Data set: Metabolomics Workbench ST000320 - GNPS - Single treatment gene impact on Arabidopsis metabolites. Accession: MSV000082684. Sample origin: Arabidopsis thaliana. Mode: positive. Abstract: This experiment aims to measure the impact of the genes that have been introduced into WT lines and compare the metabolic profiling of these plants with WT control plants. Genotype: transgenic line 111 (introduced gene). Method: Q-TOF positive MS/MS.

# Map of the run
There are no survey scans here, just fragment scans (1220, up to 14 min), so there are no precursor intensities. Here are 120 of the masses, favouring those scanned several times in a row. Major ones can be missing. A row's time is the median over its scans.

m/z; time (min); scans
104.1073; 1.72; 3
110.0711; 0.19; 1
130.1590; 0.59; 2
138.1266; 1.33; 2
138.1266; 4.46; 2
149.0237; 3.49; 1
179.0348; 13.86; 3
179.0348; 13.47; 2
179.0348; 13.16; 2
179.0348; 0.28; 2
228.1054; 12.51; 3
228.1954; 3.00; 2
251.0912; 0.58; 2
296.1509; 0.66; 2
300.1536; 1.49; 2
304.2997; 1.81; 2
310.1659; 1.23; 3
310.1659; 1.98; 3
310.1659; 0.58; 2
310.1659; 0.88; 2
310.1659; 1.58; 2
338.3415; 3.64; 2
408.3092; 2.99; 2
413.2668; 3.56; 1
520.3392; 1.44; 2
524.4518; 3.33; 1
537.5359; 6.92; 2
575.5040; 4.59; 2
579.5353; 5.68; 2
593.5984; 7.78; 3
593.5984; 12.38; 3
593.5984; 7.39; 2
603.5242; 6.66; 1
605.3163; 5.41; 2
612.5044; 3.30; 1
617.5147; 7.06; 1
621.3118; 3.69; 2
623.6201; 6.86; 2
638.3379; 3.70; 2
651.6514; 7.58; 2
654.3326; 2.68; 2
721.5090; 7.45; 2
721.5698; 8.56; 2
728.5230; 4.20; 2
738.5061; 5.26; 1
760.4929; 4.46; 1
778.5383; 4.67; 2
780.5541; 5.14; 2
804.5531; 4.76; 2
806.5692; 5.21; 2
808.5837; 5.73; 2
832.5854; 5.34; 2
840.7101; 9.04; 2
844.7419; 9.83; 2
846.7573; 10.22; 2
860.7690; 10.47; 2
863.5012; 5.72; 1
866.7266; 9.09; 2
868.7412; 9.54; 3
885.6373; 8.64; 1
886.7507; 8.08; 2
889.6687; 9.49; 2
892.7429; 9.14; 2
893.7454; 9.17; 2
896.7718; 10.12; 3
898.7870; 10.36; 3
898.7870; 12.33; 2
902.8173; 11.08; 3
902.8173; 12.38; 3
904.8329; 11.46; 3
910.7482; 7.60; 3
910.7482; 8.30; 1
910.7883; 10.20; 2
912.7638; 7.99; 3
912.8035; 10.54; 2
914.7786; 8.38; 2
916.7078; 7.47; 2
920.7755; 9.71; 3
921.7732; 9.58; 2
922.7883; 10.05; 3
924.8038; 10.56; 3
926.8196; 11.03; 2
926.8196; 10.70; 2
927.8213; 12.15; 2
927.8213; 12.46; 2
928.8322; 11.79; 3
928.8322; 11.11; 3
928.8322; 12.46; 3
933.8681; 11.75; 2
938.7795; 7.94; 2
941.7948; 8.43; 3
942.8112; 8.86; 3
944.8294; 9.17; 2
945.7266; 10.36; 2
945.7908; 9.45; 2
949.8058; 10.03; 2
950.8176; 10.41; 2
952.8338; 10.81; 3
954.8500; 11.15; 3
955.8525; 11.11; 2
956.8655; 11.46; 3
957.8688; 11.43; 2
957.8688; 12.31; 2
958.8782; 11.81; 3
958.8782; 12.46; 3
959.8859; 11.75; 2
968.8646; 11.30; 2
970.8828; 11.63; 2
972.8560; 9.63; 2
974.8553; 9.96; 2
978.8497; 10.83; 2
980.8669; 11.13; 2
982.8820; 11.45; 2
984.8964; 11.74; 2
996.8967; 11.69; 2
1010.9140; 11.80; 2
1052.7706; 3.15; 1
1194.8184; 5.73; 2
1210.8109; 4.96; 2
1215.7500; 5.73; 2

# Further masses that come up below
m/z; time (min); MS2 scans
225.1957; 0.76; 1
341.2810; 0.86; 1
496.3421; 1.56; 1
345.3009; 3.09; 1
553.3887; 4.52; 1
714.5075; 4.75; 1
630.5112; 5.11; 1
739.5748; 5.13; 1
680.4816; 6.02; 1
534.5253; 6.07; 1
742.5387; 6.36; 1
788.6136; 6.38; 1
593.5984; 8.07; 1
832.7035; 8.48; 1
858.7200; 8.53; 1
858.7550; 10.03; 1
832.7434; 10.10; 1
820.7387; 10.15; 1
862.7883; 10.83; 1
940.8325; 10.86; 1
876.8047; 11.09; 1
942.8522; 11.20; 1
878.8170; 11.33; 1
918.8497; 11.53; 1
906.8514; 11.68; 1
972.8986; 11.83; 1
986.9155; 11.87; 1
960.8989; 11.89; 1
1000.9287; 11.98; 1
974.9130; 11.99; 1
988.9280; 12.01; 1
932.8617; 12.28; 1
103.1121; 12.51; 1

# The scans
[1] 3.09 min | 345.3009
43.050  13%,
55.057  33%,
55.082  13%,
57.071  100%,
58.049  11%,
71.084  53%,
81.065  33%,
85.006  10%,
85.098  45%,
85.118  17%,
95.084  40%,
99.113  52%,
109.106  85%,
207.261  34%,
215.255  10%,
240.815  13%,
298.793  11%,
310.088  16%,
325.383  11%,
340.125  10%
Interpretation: Likely the lipid MG 17:0 (C20H40O4, [M+H]+). Some main peaks are unassigned, so the spectrum may be mixed.

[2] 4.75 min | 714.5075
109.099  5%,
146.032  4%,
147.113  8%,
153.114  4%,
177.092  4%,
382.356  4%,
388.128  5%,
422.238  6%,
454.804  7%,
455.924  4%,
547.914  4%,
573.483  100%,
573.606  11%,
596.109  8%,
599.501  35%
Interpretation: Likely the lipid PE 34:3 (C39H72NO8P, [M+H]+).
Peak assignments:
177.092: C11H13O2+

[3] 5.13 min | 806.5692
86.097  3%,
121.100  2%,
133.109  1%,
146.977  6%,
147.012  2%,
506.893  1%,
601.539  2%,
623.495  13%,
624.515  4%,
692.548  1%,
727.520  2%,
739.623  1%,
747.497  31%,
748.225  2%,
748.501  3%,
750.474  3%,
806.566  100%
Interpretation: Likely the lipid PC 36:3 (C44H82NO8P, [M+Na]+).
Peak assignments:
86.097: C5H12N+
747.497: C41H73NaO8P+ loss of C3H9N
806.566: C44H82NNaO8P+ precursor

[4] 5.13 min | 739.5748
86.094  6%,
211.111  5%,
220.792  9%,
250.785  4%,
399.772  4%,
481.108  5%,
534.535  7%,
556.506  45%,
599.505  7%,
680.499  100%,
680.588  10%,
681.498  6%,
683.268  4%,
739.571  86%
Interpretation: A weak lead: SM 35:1;O2, C40H81N2O6P, [M+Na]+. A better scan would help confirm this.
Peak assignments:
556.506: C35H67NNaO2+
680.499: C37H72NNaO6P+ loss of C3H9N
681.498: C36H71N2NaO6P+ loss of C4H10
739.571: C40H81N2NaO6P+ precursor

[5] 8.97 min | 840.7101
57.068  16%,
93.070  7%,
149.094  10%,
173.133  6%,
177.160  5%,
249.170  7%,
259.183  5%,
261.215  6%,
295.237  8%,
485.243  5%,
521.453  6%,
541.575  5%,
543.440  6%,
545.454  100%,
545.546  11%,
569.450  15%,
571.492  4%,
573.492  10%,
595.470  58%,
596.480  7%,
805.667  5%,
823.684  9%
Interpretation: Lipid: TG 50:6 (C53H90O6, [M+NH4]+).
Peak assignments:
93.070: C7H9+
173.133: C13H17+
249.170: C12H25O5+
543.440: C35H59O4+
545.454: C35H61O4+
571.492: C34H67O6+
573.492: C37H65O4+
595.470: C39H63O4+
805.667: C53H89O5+ loss of H2O + NH3
823.684: C53H91O6+ loss of NH3

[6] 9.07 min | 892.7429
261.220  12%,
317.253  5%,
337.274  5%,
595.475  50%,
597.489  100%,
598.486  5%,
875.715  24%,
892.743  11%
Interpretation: Level 3: TG 54:8 | C57H94O6 | [M+NH4]+.
Peak assignments:
261.220: C18H29O+
337.274: C21H37O3+
595.475: C39H63O4+
597.489: C39H65O4+
598.486: C38H64NO4+
875.715: C57H95O6+ loss of NH3
892.743: C57H98NO6+ precursor

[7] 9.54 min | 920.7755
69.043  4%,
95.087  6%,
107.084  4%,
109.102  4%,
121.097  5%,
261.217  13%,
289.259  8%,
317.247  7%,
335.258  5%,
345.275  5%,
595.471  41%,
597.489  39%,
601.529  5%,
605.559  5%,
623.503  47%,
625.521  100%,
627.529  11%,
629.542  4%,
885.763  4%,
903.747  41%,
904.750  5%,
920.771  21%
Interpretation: triacylglycerol; TG 56:8; C59H98O6; [M+NH4]+.
Peak assignments:
109.102: C8H13+
317.247: C21H33O2+
335.258: C21H35O3+
595.471: C39H63O4+
597.489: C39H65O4+
623.503: C41H67O4+
625.521: C41H69O4+
903.747: C59H99O6+ loss of NH3
920.771: C59H102NO6+ precursor

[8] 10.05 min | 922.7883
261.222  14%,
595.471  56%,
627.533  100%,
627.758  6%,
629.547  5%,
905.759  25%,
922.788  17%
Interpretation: Level 3: TG 56:7 | C59H100O6 | [M+NH4]+. Only the total of carbons and double bonds is known.
Peak assignments:
261.222: C18H29O+
595.471: C39H63O4+
627.533: C41H71O4+
629.547: C41H73O4+
905.759: C59H101O6+ loss of NH3
922.788: C59H104NO6+ precursor

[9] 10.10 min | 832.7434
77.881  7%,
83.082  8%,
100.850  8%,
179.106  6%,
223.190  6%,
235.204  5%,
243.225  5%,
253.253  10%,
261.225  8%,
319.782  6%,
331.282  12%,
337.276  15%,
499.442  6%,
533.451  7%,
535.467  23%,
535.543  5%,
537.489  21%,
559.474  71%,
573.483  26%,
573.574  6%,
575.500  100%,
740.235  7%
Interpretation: Level 3: TG 49:3 | C52H94O6 | [M+NH4]+.
Peak assignments:
179.106: C11H15O2+
253.253: C17H33O+
337.276: C21H37O3+
535.543: C36H71O2+
537.489: C34H65O4+
559.474: C36H63O4+

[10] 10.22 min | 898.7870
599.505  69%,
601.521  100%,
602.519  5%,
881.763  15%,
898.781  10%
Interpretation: Level 3: TG 54:5 | C57H100O6 | [M+NH4]+. Only the total of carbons and double bonds is known.
Peak assignments:
599.505: C39H67O4+
601.521: C39H69O4+
602.519: C38H68NO4+
881.763: C57H101O6+ loss of NH3
898.781: C57H104NO6+ precursor

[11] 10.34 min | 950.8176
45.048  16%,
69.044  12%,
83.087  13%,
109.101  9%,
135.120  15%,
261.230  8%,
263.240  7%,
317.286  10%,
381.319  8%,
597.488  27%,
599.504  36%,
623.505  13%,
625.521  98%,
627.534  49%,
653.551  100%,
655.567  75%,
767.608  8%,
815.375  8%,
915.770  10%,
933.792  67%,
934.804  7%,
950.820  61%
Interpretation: triacylglycerol; TG 58:7; C61H104O6; [M+NH4]+. Only the total of carbons and double bonds is known.
Peak assignments:
83.087: C6H11+
109.101: C8H13+
317.286: C22H37O+
597.488: C39H65O4+
599.504: C39H67O4+
623.505: C41H67O4+
625.521: C41H69O4+
627.534: C41H71O4+
653.551: C43H73O4+
655.567: C43H75O4+
933.792: C61H105O6+ loss of NH3
950.820: C61H108NO6+ precursor

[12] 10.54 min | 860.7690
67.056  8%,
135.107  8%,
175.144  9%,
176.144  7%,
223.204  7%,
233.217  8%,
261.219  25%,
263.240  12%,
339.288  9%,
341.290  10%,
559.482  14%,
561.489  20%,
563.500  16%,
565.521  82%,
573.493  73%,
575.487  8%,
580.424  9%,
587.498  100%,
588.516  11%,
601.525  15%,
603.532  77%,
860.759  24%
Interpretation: Level 3: TG 51:3 | C54H98O6 | [M+NH4]+.
Peak assignments:
176.144: C12H18N+
339.288: C21H39O3+
561.489: C36H65O4+
565.521: C36H69O4+
603.532: C39H71O4+

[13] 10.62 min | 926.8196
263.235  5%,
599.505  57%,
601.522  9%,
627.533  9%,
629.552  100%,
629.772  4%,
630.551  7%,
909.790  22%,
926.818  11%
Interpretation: triacylglycerol; TG 56:5; C59H104O6; [M+NH4]+.
Peak assignments:
599.505: C39H67O4+
601.522: C39H69O4+
627.533: C41H71O4+
629.552: C41H73O4+
630.551: C40H72NO4+
909.790: C59H105O6+ loss of NH3
926.818: C59H108NO6+ precursor

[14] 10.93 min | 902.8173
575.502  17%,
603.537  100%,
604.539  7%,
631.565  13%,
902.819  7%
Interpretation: Level 3: TG 54:3 | C57H104O6 | [M+NH4]+. Sum composition; the individual chains are not resolved.
Peak assignments:
575.502: C37H67O4+
603.537: C39H71O4+
631.565: C41H75O4+
902.819: C57H108NO6+ precursor

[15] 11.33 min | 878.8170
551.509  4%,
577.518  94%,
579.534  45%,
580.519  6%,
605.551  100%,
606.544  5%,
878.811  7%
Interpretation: triacylglycerol; TG 52:1; C55H104O6; [M+NH4]+. Only the total of carbons and double bonds is known.
Peak assignments:
577.518: C37H69O4+
579.534: C37H71O4+
605.551: C39H73O4+
606.544: C38H72NO4+
878.811: C55H108NO6+ precursor

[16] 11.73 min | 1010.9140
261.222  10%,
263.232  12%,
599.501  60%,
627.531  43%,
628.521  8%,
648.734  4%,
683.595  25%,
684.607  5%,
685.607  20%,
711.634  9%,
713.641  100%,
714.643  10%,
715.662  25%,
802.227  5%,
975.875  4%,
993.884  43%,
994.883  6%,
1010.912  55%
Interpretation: [M+NH4]+ of TG 62:5, C65H116O6 (rule-based lipid annotation).
Peak assignments:
261.222: C18H29O+
599.501: C39H67O4+
683.595: C45H79O4+
711.634: C47H83O4+
713.641: C47H85O4+
715.662: C47H87O4+
975.875: C65H115O5+ loss of H2O + NH3
993.884: C65H117O6+ loss of NH3
994.883: C64H116NO6+ loss of CH4
1010.912: C65H120NO6+ precursor

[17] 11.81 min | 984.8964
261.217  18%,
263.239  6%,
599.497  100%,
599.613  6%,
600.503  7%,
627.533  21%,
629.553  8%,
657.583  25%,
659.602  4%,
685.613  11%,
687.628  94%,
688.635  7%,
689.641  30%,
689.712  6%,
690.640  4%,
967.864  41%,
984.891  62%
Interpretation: [M+NH4]+ of TG 60:4, C63H114O6 (rule-based lipid annotation). Sum composition; the individual chains are not resolved.
Peak assignments:
263.239: C18H31O+
599.613: C42H79O+
627.533: C41H71O4+
629.553: C41H73O4+
657.583: C43H77O4+
659.602: C43H79O4+
685.613: C45H81O4+
687.628: C45H83O4+
689.641: C45H85O4+
690.640: C44H84NO4+
967.864: C63H115O6+ loss of NH3
984.891: C63H118NO6+ precursor

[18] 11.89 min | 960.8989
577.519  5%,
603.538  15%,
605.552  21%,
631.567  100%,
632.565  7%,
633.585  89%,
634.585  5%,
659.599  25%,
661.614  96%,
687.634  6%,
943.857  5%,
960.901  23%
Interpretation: Lipid: TG 58:2 (C61H114O6, [M+NH4]+).
Peak assignments:
577.519: C37H69O4+
603.538: C39H71O4+
605.552: C39H73O4+
631.567: C41H75O4+
632.565: C40H74NO4+
633.585: C41H77O4+
659.599: C43H79O4+
661.614: C43H81O4+
960.901: C61H118NO6+ precursor

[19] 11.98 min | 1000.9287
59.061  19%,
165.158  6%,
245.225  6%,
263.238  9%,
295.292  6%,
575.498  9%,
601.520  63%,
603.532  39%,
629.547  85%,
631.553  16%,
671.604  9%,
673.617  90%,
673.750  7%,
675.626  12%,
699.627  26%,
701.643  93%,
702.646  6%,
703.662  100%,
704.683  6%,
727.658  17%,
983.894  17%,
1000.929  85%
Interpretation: Level 3: TG 61:3 | C64H118O6 | [M+NH4]+.
Peak assignments:
245.225: C18H29+
263.238: C18H31O+
601.520: C39H69O4+
603.532: C39H71O4+
629.547: C41H73O4+
631.553: C40H73NO4+•
673.617: C44H81O4+
675.626: C44H83O4+
699.627: C46H83O4+
701.643: C46H85O4+
703.662: C46H87O4+
727.658: C48H87O4+
1000.929: C64H122NO6+ precursor

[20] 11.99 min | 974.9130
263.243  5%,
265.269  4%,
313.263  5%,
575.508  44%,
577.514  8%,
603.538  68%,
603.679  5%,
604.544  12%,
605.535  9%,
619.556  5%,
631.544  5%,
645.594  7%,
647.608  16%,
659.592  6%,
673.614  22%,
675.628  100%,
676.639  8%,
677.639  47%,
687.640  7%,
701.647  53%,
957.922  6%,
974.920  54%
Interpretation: triacylglycerol; TG 59:2; C62H116O6; [M+NH4]+.
Peak assignments:
575.508: C37H67O4+
603.538: C39H71O4+
603.679: C43H87+
673.614: C44H81O4+
675.628: C44H83O4+
701.647: C46H85O4+
974.920: C62H120NO6+ precursor

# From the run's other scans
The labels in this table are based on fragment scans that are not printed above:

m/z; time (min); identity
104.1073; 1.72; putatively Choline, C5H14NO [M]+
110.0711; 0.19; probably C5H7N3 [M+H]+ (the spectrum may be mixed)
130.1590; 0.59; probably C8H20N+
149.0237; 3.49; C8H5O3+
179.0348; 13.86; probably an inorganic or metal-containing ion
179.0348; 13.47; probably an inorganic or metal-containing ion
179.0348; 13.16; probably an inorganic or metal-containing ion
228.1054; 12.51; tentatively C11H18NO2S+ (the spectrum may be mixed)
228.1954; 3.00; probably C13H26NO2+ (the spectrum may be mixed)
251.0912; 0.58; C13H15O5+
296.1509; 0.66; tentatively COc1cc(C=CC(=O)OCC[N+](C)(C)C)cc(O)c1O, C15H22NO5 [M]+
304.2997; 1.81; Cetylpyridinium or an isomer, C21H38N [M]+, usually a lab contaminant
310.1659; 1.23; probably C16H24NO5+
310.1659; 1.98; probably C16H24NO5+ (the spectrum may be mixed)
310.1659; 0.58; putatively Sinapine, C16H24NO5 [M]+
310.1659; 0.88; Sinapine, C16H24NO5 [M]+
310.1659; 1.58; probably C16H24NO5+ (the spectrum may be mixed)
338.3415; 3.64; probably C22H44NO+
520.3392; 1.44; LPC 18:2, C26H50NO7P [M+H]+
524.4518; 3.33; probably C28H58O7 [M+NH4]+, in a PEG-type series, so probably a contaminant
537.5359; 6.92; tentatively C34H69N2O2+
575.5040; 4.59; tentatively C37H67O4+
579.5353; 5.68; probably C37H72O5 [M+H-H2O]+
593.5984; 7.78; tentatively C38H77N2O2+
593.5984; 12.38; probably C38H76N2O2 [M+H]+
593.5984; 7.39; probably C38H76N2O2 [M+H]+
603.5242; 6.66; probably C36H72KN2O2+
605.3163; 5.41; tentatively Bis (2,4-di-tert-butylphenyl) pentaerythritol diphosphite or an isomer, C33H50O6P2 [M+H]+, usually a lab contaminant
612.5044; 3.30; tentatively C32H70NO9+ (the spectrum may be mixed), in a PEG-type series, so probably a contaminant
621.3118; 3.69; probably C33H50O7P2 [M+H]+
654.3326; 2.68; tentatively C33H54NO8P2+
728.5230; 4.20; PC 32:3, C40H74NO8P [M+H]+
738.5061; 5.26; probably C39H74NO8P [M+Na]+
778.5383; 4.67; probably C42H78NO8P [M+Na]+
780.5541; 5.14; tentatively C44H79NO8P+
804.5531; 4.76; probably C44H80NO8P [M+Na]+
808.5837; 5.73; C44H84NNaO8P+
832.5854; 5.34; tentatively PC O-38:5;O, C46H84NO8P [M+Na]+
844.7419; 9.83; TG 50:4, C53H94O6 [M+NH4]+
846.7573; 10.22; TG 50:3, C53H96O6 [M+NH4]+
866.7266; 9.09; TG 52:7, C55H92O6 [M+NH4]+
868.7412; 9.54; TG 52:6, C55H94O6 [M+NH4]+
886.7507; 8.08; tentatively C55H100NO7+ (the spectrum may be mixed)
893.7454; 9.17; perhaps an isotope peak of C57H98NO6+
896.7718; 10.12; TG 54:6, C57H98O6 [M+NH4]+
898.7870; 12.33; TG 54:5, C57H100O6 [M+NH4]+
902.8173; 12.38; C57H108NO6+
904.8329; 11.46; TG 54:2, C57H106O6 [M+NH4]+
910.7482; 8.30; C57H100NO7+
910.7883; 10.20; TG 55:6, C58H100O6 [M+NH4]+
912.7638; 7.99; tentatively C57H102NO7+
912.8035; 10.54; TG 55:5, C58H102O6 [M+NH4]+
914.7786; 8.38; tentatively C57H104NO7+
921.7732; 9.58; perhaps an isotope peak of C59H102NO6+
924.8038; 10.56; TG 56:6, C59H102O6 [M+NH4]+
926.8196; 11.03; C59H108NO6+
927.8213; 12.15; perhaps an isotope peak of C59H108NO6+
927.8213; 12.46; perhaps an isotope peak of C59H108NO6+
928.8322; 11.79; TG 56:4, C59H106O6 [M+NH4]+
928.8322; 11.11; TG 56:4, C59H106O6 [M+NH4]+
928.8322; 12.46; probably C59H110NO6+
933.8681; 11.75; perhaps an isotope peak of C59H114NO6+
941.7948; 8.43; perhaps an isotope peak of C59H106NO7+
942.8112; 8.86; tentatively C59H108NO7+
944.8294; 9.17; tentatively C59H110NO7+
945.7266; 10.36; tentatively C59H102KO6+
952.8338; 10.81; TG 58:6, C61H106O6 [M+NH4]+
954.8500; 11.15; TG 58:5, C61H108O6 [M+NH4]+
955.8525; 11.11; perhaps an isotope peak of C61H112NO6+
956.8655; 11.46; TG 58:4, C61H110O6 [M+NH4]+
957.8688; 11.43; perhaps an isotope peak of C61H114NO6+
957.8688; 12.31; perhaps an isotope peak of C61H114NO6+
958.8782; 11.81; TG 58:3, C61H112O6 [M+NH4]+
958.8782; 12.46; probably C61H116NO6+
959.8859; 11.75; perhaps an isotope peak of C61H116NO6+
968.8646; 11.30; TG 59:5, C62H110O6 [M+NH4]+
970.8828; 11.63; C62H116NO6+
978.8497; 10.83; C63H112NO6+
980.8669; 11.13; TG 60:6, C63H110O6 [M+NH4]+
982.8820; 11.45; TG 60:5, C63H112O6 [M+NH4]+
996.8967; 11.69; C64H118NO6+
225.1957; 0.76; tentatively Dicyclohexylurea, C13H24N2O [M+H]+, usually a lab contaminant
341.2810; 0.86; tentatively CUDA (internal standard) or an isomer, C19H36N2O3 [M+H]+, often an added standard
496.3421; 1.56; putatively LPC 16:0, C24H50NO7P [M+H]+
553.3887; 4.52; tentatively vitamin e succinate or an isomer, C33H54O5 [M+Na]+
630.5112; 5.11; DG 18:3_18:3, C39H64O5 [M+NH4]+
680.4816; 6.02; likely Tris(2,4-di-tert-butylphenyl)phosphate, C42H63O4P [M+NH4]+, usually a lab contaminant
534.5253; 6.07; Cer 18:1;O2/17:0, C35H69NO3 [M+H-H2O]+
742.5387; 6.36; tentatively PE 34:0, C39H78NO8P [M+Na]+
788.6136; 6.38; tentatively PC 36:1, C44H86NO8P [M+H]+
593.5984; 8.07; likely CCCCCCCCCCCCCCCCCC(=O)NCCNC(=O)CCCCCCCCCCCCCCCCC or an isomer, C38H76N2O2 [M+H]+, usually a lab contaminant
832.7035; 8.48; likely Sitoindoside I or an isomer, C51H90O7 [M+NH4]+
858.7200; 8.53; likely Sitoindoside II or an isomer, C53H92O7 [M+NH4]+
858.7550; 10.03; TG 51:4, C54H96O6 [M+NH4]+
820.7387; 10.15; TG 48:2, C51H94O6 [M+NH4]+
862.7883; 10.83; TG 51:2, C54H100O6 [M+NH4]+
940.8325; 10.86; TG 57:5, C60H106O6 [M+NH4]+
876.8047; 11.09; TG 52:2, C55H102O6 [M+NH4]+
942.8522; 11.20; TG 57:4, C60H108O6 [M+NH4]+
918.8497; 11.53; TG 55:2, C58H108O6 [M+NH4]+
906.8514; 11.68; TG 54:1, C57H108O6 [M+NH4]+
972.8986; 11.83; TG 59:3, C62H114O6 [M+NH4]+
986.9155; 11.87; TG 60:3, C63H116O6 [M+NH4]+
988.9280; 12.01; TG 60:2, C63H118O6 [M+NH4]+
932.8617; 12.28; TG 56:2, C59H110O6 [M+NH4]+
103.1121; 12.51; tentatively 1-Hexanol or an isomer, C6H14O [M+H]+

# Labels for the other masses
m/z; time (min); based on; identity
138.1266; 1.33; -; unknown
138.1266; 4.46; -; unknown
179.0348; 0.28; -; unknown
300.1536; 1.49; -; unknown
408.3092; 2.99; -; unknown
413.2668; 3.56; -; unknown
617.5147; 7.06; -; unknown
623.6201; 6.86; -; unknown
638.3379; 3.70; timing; probably [M+NH4]+ of the molecule that gives 621.3118 (C33H50O7P2)
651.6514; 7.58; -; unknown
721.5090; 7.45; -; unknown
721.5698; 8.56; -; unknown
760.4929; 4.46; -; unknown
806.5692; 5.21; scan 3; likely PC 36:3, C44H82NO8P [M+Na]+
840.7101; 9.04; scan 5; TG 50:6, C53H90O6 [M+NH4]+
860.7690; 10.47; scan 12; TG 51:3, C54H98O6 [M+NH4]+
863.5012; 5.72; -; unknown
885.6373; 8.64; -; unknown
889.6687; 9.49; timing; probably [M+K]+ of the molecule that gives 868.7412 (TG 52:6)
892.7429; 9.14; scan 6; TG 54:8, C57H94O6 [M+NH4]+
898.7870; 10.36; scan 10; TG 54:5, C57H100O6 [M+NH4]+
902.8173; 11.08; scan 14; TG 54:3, C57H104O6 [M+NH4]+
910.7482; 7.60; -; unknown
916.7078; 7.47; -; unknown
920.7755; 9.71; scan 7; TG 56:8, C59H98O6 [M+NH4]+
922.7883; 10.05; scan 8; TG 56:7, C59H100O6 [M+NH4]+
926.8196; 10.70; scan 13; TG 56:5, C59H104O6 [M+NH4]+
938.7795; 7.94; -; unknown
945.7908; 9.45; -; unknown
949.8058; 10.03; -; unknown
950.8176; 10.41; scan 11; TG 58:7, C61H104O6 [M+NH4]+
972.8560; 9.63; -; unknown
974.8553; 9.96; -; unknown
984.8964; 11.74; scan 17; TG 60:4, C63H114O6 [M+NH4]+
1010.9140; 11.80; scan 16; TG 62:5, C65H116O6 [M+NH4]+
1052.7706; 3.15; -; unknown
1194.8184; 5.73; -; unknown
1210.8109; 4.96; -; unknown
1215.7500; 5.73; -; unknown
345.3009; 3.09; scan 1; likely MG 17:0, C20H40O4 [M+H]+ (the spectrum may be mixed)
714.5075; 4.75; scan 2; likely PE 34:3, C39H72NO8P [M+H]+
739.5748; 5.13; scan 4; tentatively SM 35:1;O2, C40H81N2O6P [M+Na]+
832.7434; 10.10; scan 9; TG 49:3, C52H94O6 [M+NH4]+
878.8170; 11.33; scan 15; TG 52:1, C55H104O6 [M+NH4]+
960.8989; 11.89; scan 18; TG 58:2, C61H114O6 [M+NH4]+
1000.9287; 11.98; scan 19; TG 61:3, C64H118O6 [M+NH4]+
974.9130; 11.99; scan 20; TG 59:2, C62H116O6 [M+NH4]+

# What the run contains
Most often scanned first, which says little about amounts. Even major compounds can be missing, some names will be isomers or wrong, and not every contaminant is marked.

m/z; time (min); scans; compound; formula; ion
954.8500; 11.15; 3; TG 58:5; C61H108O6; [M+NH4]+
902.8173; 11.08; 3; TG 54:3; C57H104O6; [M+NH4]+
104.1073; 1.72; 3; putatively Choline; C5H14NO; [M]+
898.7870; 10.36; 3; TG 54:5; C57H100O6; [M+NH4]+
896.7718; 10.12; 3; TG 54:6; C57H98O6; [M+NH4]+
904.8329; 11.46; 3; TG 54:2; C57H106O6; [M+NH4]+
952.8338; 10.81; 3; TG 58:6; C61H106O6; [M+NH4]+
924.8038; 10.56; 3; TG 56:6; C59H102O6; [M+NH4]+
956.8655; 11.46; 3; TG 58:4; C61H110O6; [M+NH4]+
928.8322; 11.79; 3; TG 56:4; C59H106O6; [M+NH4]+
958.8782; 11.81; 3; TG 58:3; C61H112O6; [M+NH4]+
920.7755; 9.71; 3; TG 56:8; C59H98O6; [M+NH4]+
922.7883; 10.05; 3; TG 56:7; C59H100O6; [M+NH4]+
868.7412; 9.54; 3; TG 52:6; C55H94O6; [M+NH4]+
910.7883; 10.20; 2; TG 55:6; C58H100O6; [M+NH4]+
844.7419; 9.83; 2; TG 50:4; C53H94O6; [M+NH4]+
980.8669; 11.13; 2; TG 60:6; C63H110O6; [M+NH4]+
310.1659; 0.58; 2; putatively Sinapine; C16H24NO5; [M]+
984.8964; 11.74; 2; TG 60:4; C63H114O6; [M+NH4]+
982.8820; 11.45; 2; TG 60:5; C63H112O6; [M+NH4]+
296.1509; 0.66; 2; tentatively COc1cc(C=CC(=O)OCC[N+](C)(C)C)cc(O)c1O; C15H22NO5; [M]+
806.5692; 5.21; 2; likely PC 36:3; C44H82NO8P; [M+Na]+
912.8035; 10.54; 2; TG 55:5; C58H102O6; [M+NH4]+
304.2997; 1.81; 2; Cetylpyridinium or an isomer, usually a lab contaminant; C21H38N; [M]+
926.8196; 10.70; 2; TG 56:5; C59H104O6; [M+NH4]+
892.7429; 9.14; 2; TG 54:8; C57H94O6; [M+NH4]+
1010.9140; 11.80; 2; TG 62:5; C65H116O6; [M+NH4]+
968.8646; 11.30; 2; TG 59:5; C62H110O6; [M+NH4]+
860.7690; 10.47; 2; TG 51:3; C54H98O6; [M+NH4]+
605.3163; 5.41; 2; tentatively Bis (2,4-di-tert-butylphenyl) pentaerythritol diphosphite or an isomer, usually a lab contaminant; C33H50O6P2; [M+H]+
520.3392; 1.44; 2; LPC 18:2; C26H50NO7P; [M+H]+
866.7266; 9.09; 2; TG 52:7; C55H92O6; [M+NH4]+
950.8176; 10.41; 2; TG 58:7; C61H104O6; [M+NH4]+
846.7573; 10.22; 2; TG 50:3; C53H96O6; [M+NH4]+
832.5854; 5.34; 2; tentatively PC O-38:5;O; C46H84NO8P; [M+Na]+
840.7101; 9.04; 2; TG 50:6; C53H90O6; [M+NH4]+
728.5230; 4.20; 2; PC 32:3; C40H74NO8P; [M+H]+
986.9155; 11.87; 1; TG 60:3; C63H116O6; [M+NH4]+
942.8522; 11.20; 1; TG 57:4; C60H108O6; [M+NH4]+
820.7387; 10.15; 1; TG 48:2; C51H94O6; [M+NH4]+
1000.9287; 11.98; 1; TG 61:3; C64H118O6; [M+NH4]+
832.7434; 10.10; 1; TG 49:3; C52H94O6; [M+NH4]+
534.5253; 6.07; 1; Cer 18:1;O2/17:0; C35H69NO3; [M+H-H2O]+
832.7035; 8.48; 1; likely Sitoindoside I or an isomer; C51H90O7; [M+NH4]+
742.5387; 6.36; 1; tentatively PE 34:0; C39H78NO8P; [M+Na]+
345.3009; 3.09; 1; likely MG 17:0 (the spectrum may be mixed); C20H40O4; [M+H]+
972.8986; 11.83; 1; TG 59:3; C62H114O6; [M+NH4]+
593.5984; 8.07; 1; likely CCCCCCCCCCCCCCCCCC(=O)NCCNC(=O)CCCCCCCCCCCCCCCCC or an isomer, usually a lab contaminant; C38H76N2O2; [M+H]+
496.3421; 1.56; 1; putatively LPC 16:0; C24H50NO7P; [M+H]+
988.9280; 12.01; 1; TG 60:2; C63H118O6; [M+NH4]+
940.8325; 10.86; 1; TG 57:5; C60H106O6; [M+NH4]+
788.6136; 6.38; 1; tentatively PC 36:1; C44H86NO8P; [M+H]+
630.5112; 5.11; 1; DG 18:3_18:3; C39H64O5; [M+NH4]+
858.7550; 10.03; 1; TG 51:4; C54H96O6; [M+NH4]+
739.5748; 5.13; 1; tentatively SM 35:1;O2; C40H81N2O6P; [M+Na]+
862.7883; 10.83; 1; TG 51:2; C54H100O6; [M+NH4]+
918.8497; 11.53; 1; TG 55:2; C58H108O6; [M+NH4]+
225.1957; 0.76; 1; tentatively Dicyclohexylurea, usually a lab contaminant; C13H24N2O; [M+H]+
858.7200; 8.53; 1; likely Sitoindoside II or an isomer; C53H92O7; [M+NH4]+
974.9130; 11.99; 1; TG 59:2; C62H116O6; [M+NH4]+
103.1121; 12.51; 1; tentatively 1-Hexanol or an isomer; C6H14O; [M+H]+
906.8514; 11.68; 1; TG 54:1; C57H108O6; [M+NH4]+
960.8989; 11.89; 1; TG 58:2; C61H114O6; [M+NH4]+
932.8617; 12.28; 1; TG 56:2; C59H110O6; [M+NH4]+
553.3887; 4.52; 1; tentatively vitamin e succinate or an isomer; C33H54O5; [M+Na]+
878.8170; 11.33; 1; TG 52:1; C55H104O6; [M+NH4]+
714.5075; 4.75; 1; likely PE 34:3; C39H72NO8P; [M+H]+
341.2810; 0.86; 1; tentatively CUDA (internal standard) or an isomer, often an added standard; C19H36N2O3; [M+H]+
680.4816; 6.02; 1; likely Tris(2,4-di-tert-butylphenyl)phosphate, usually a lab contaminant; C42H63O4P; [M+NH4]+
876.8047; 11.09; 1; TG 52:2; C55H102O6; [M+NH4]+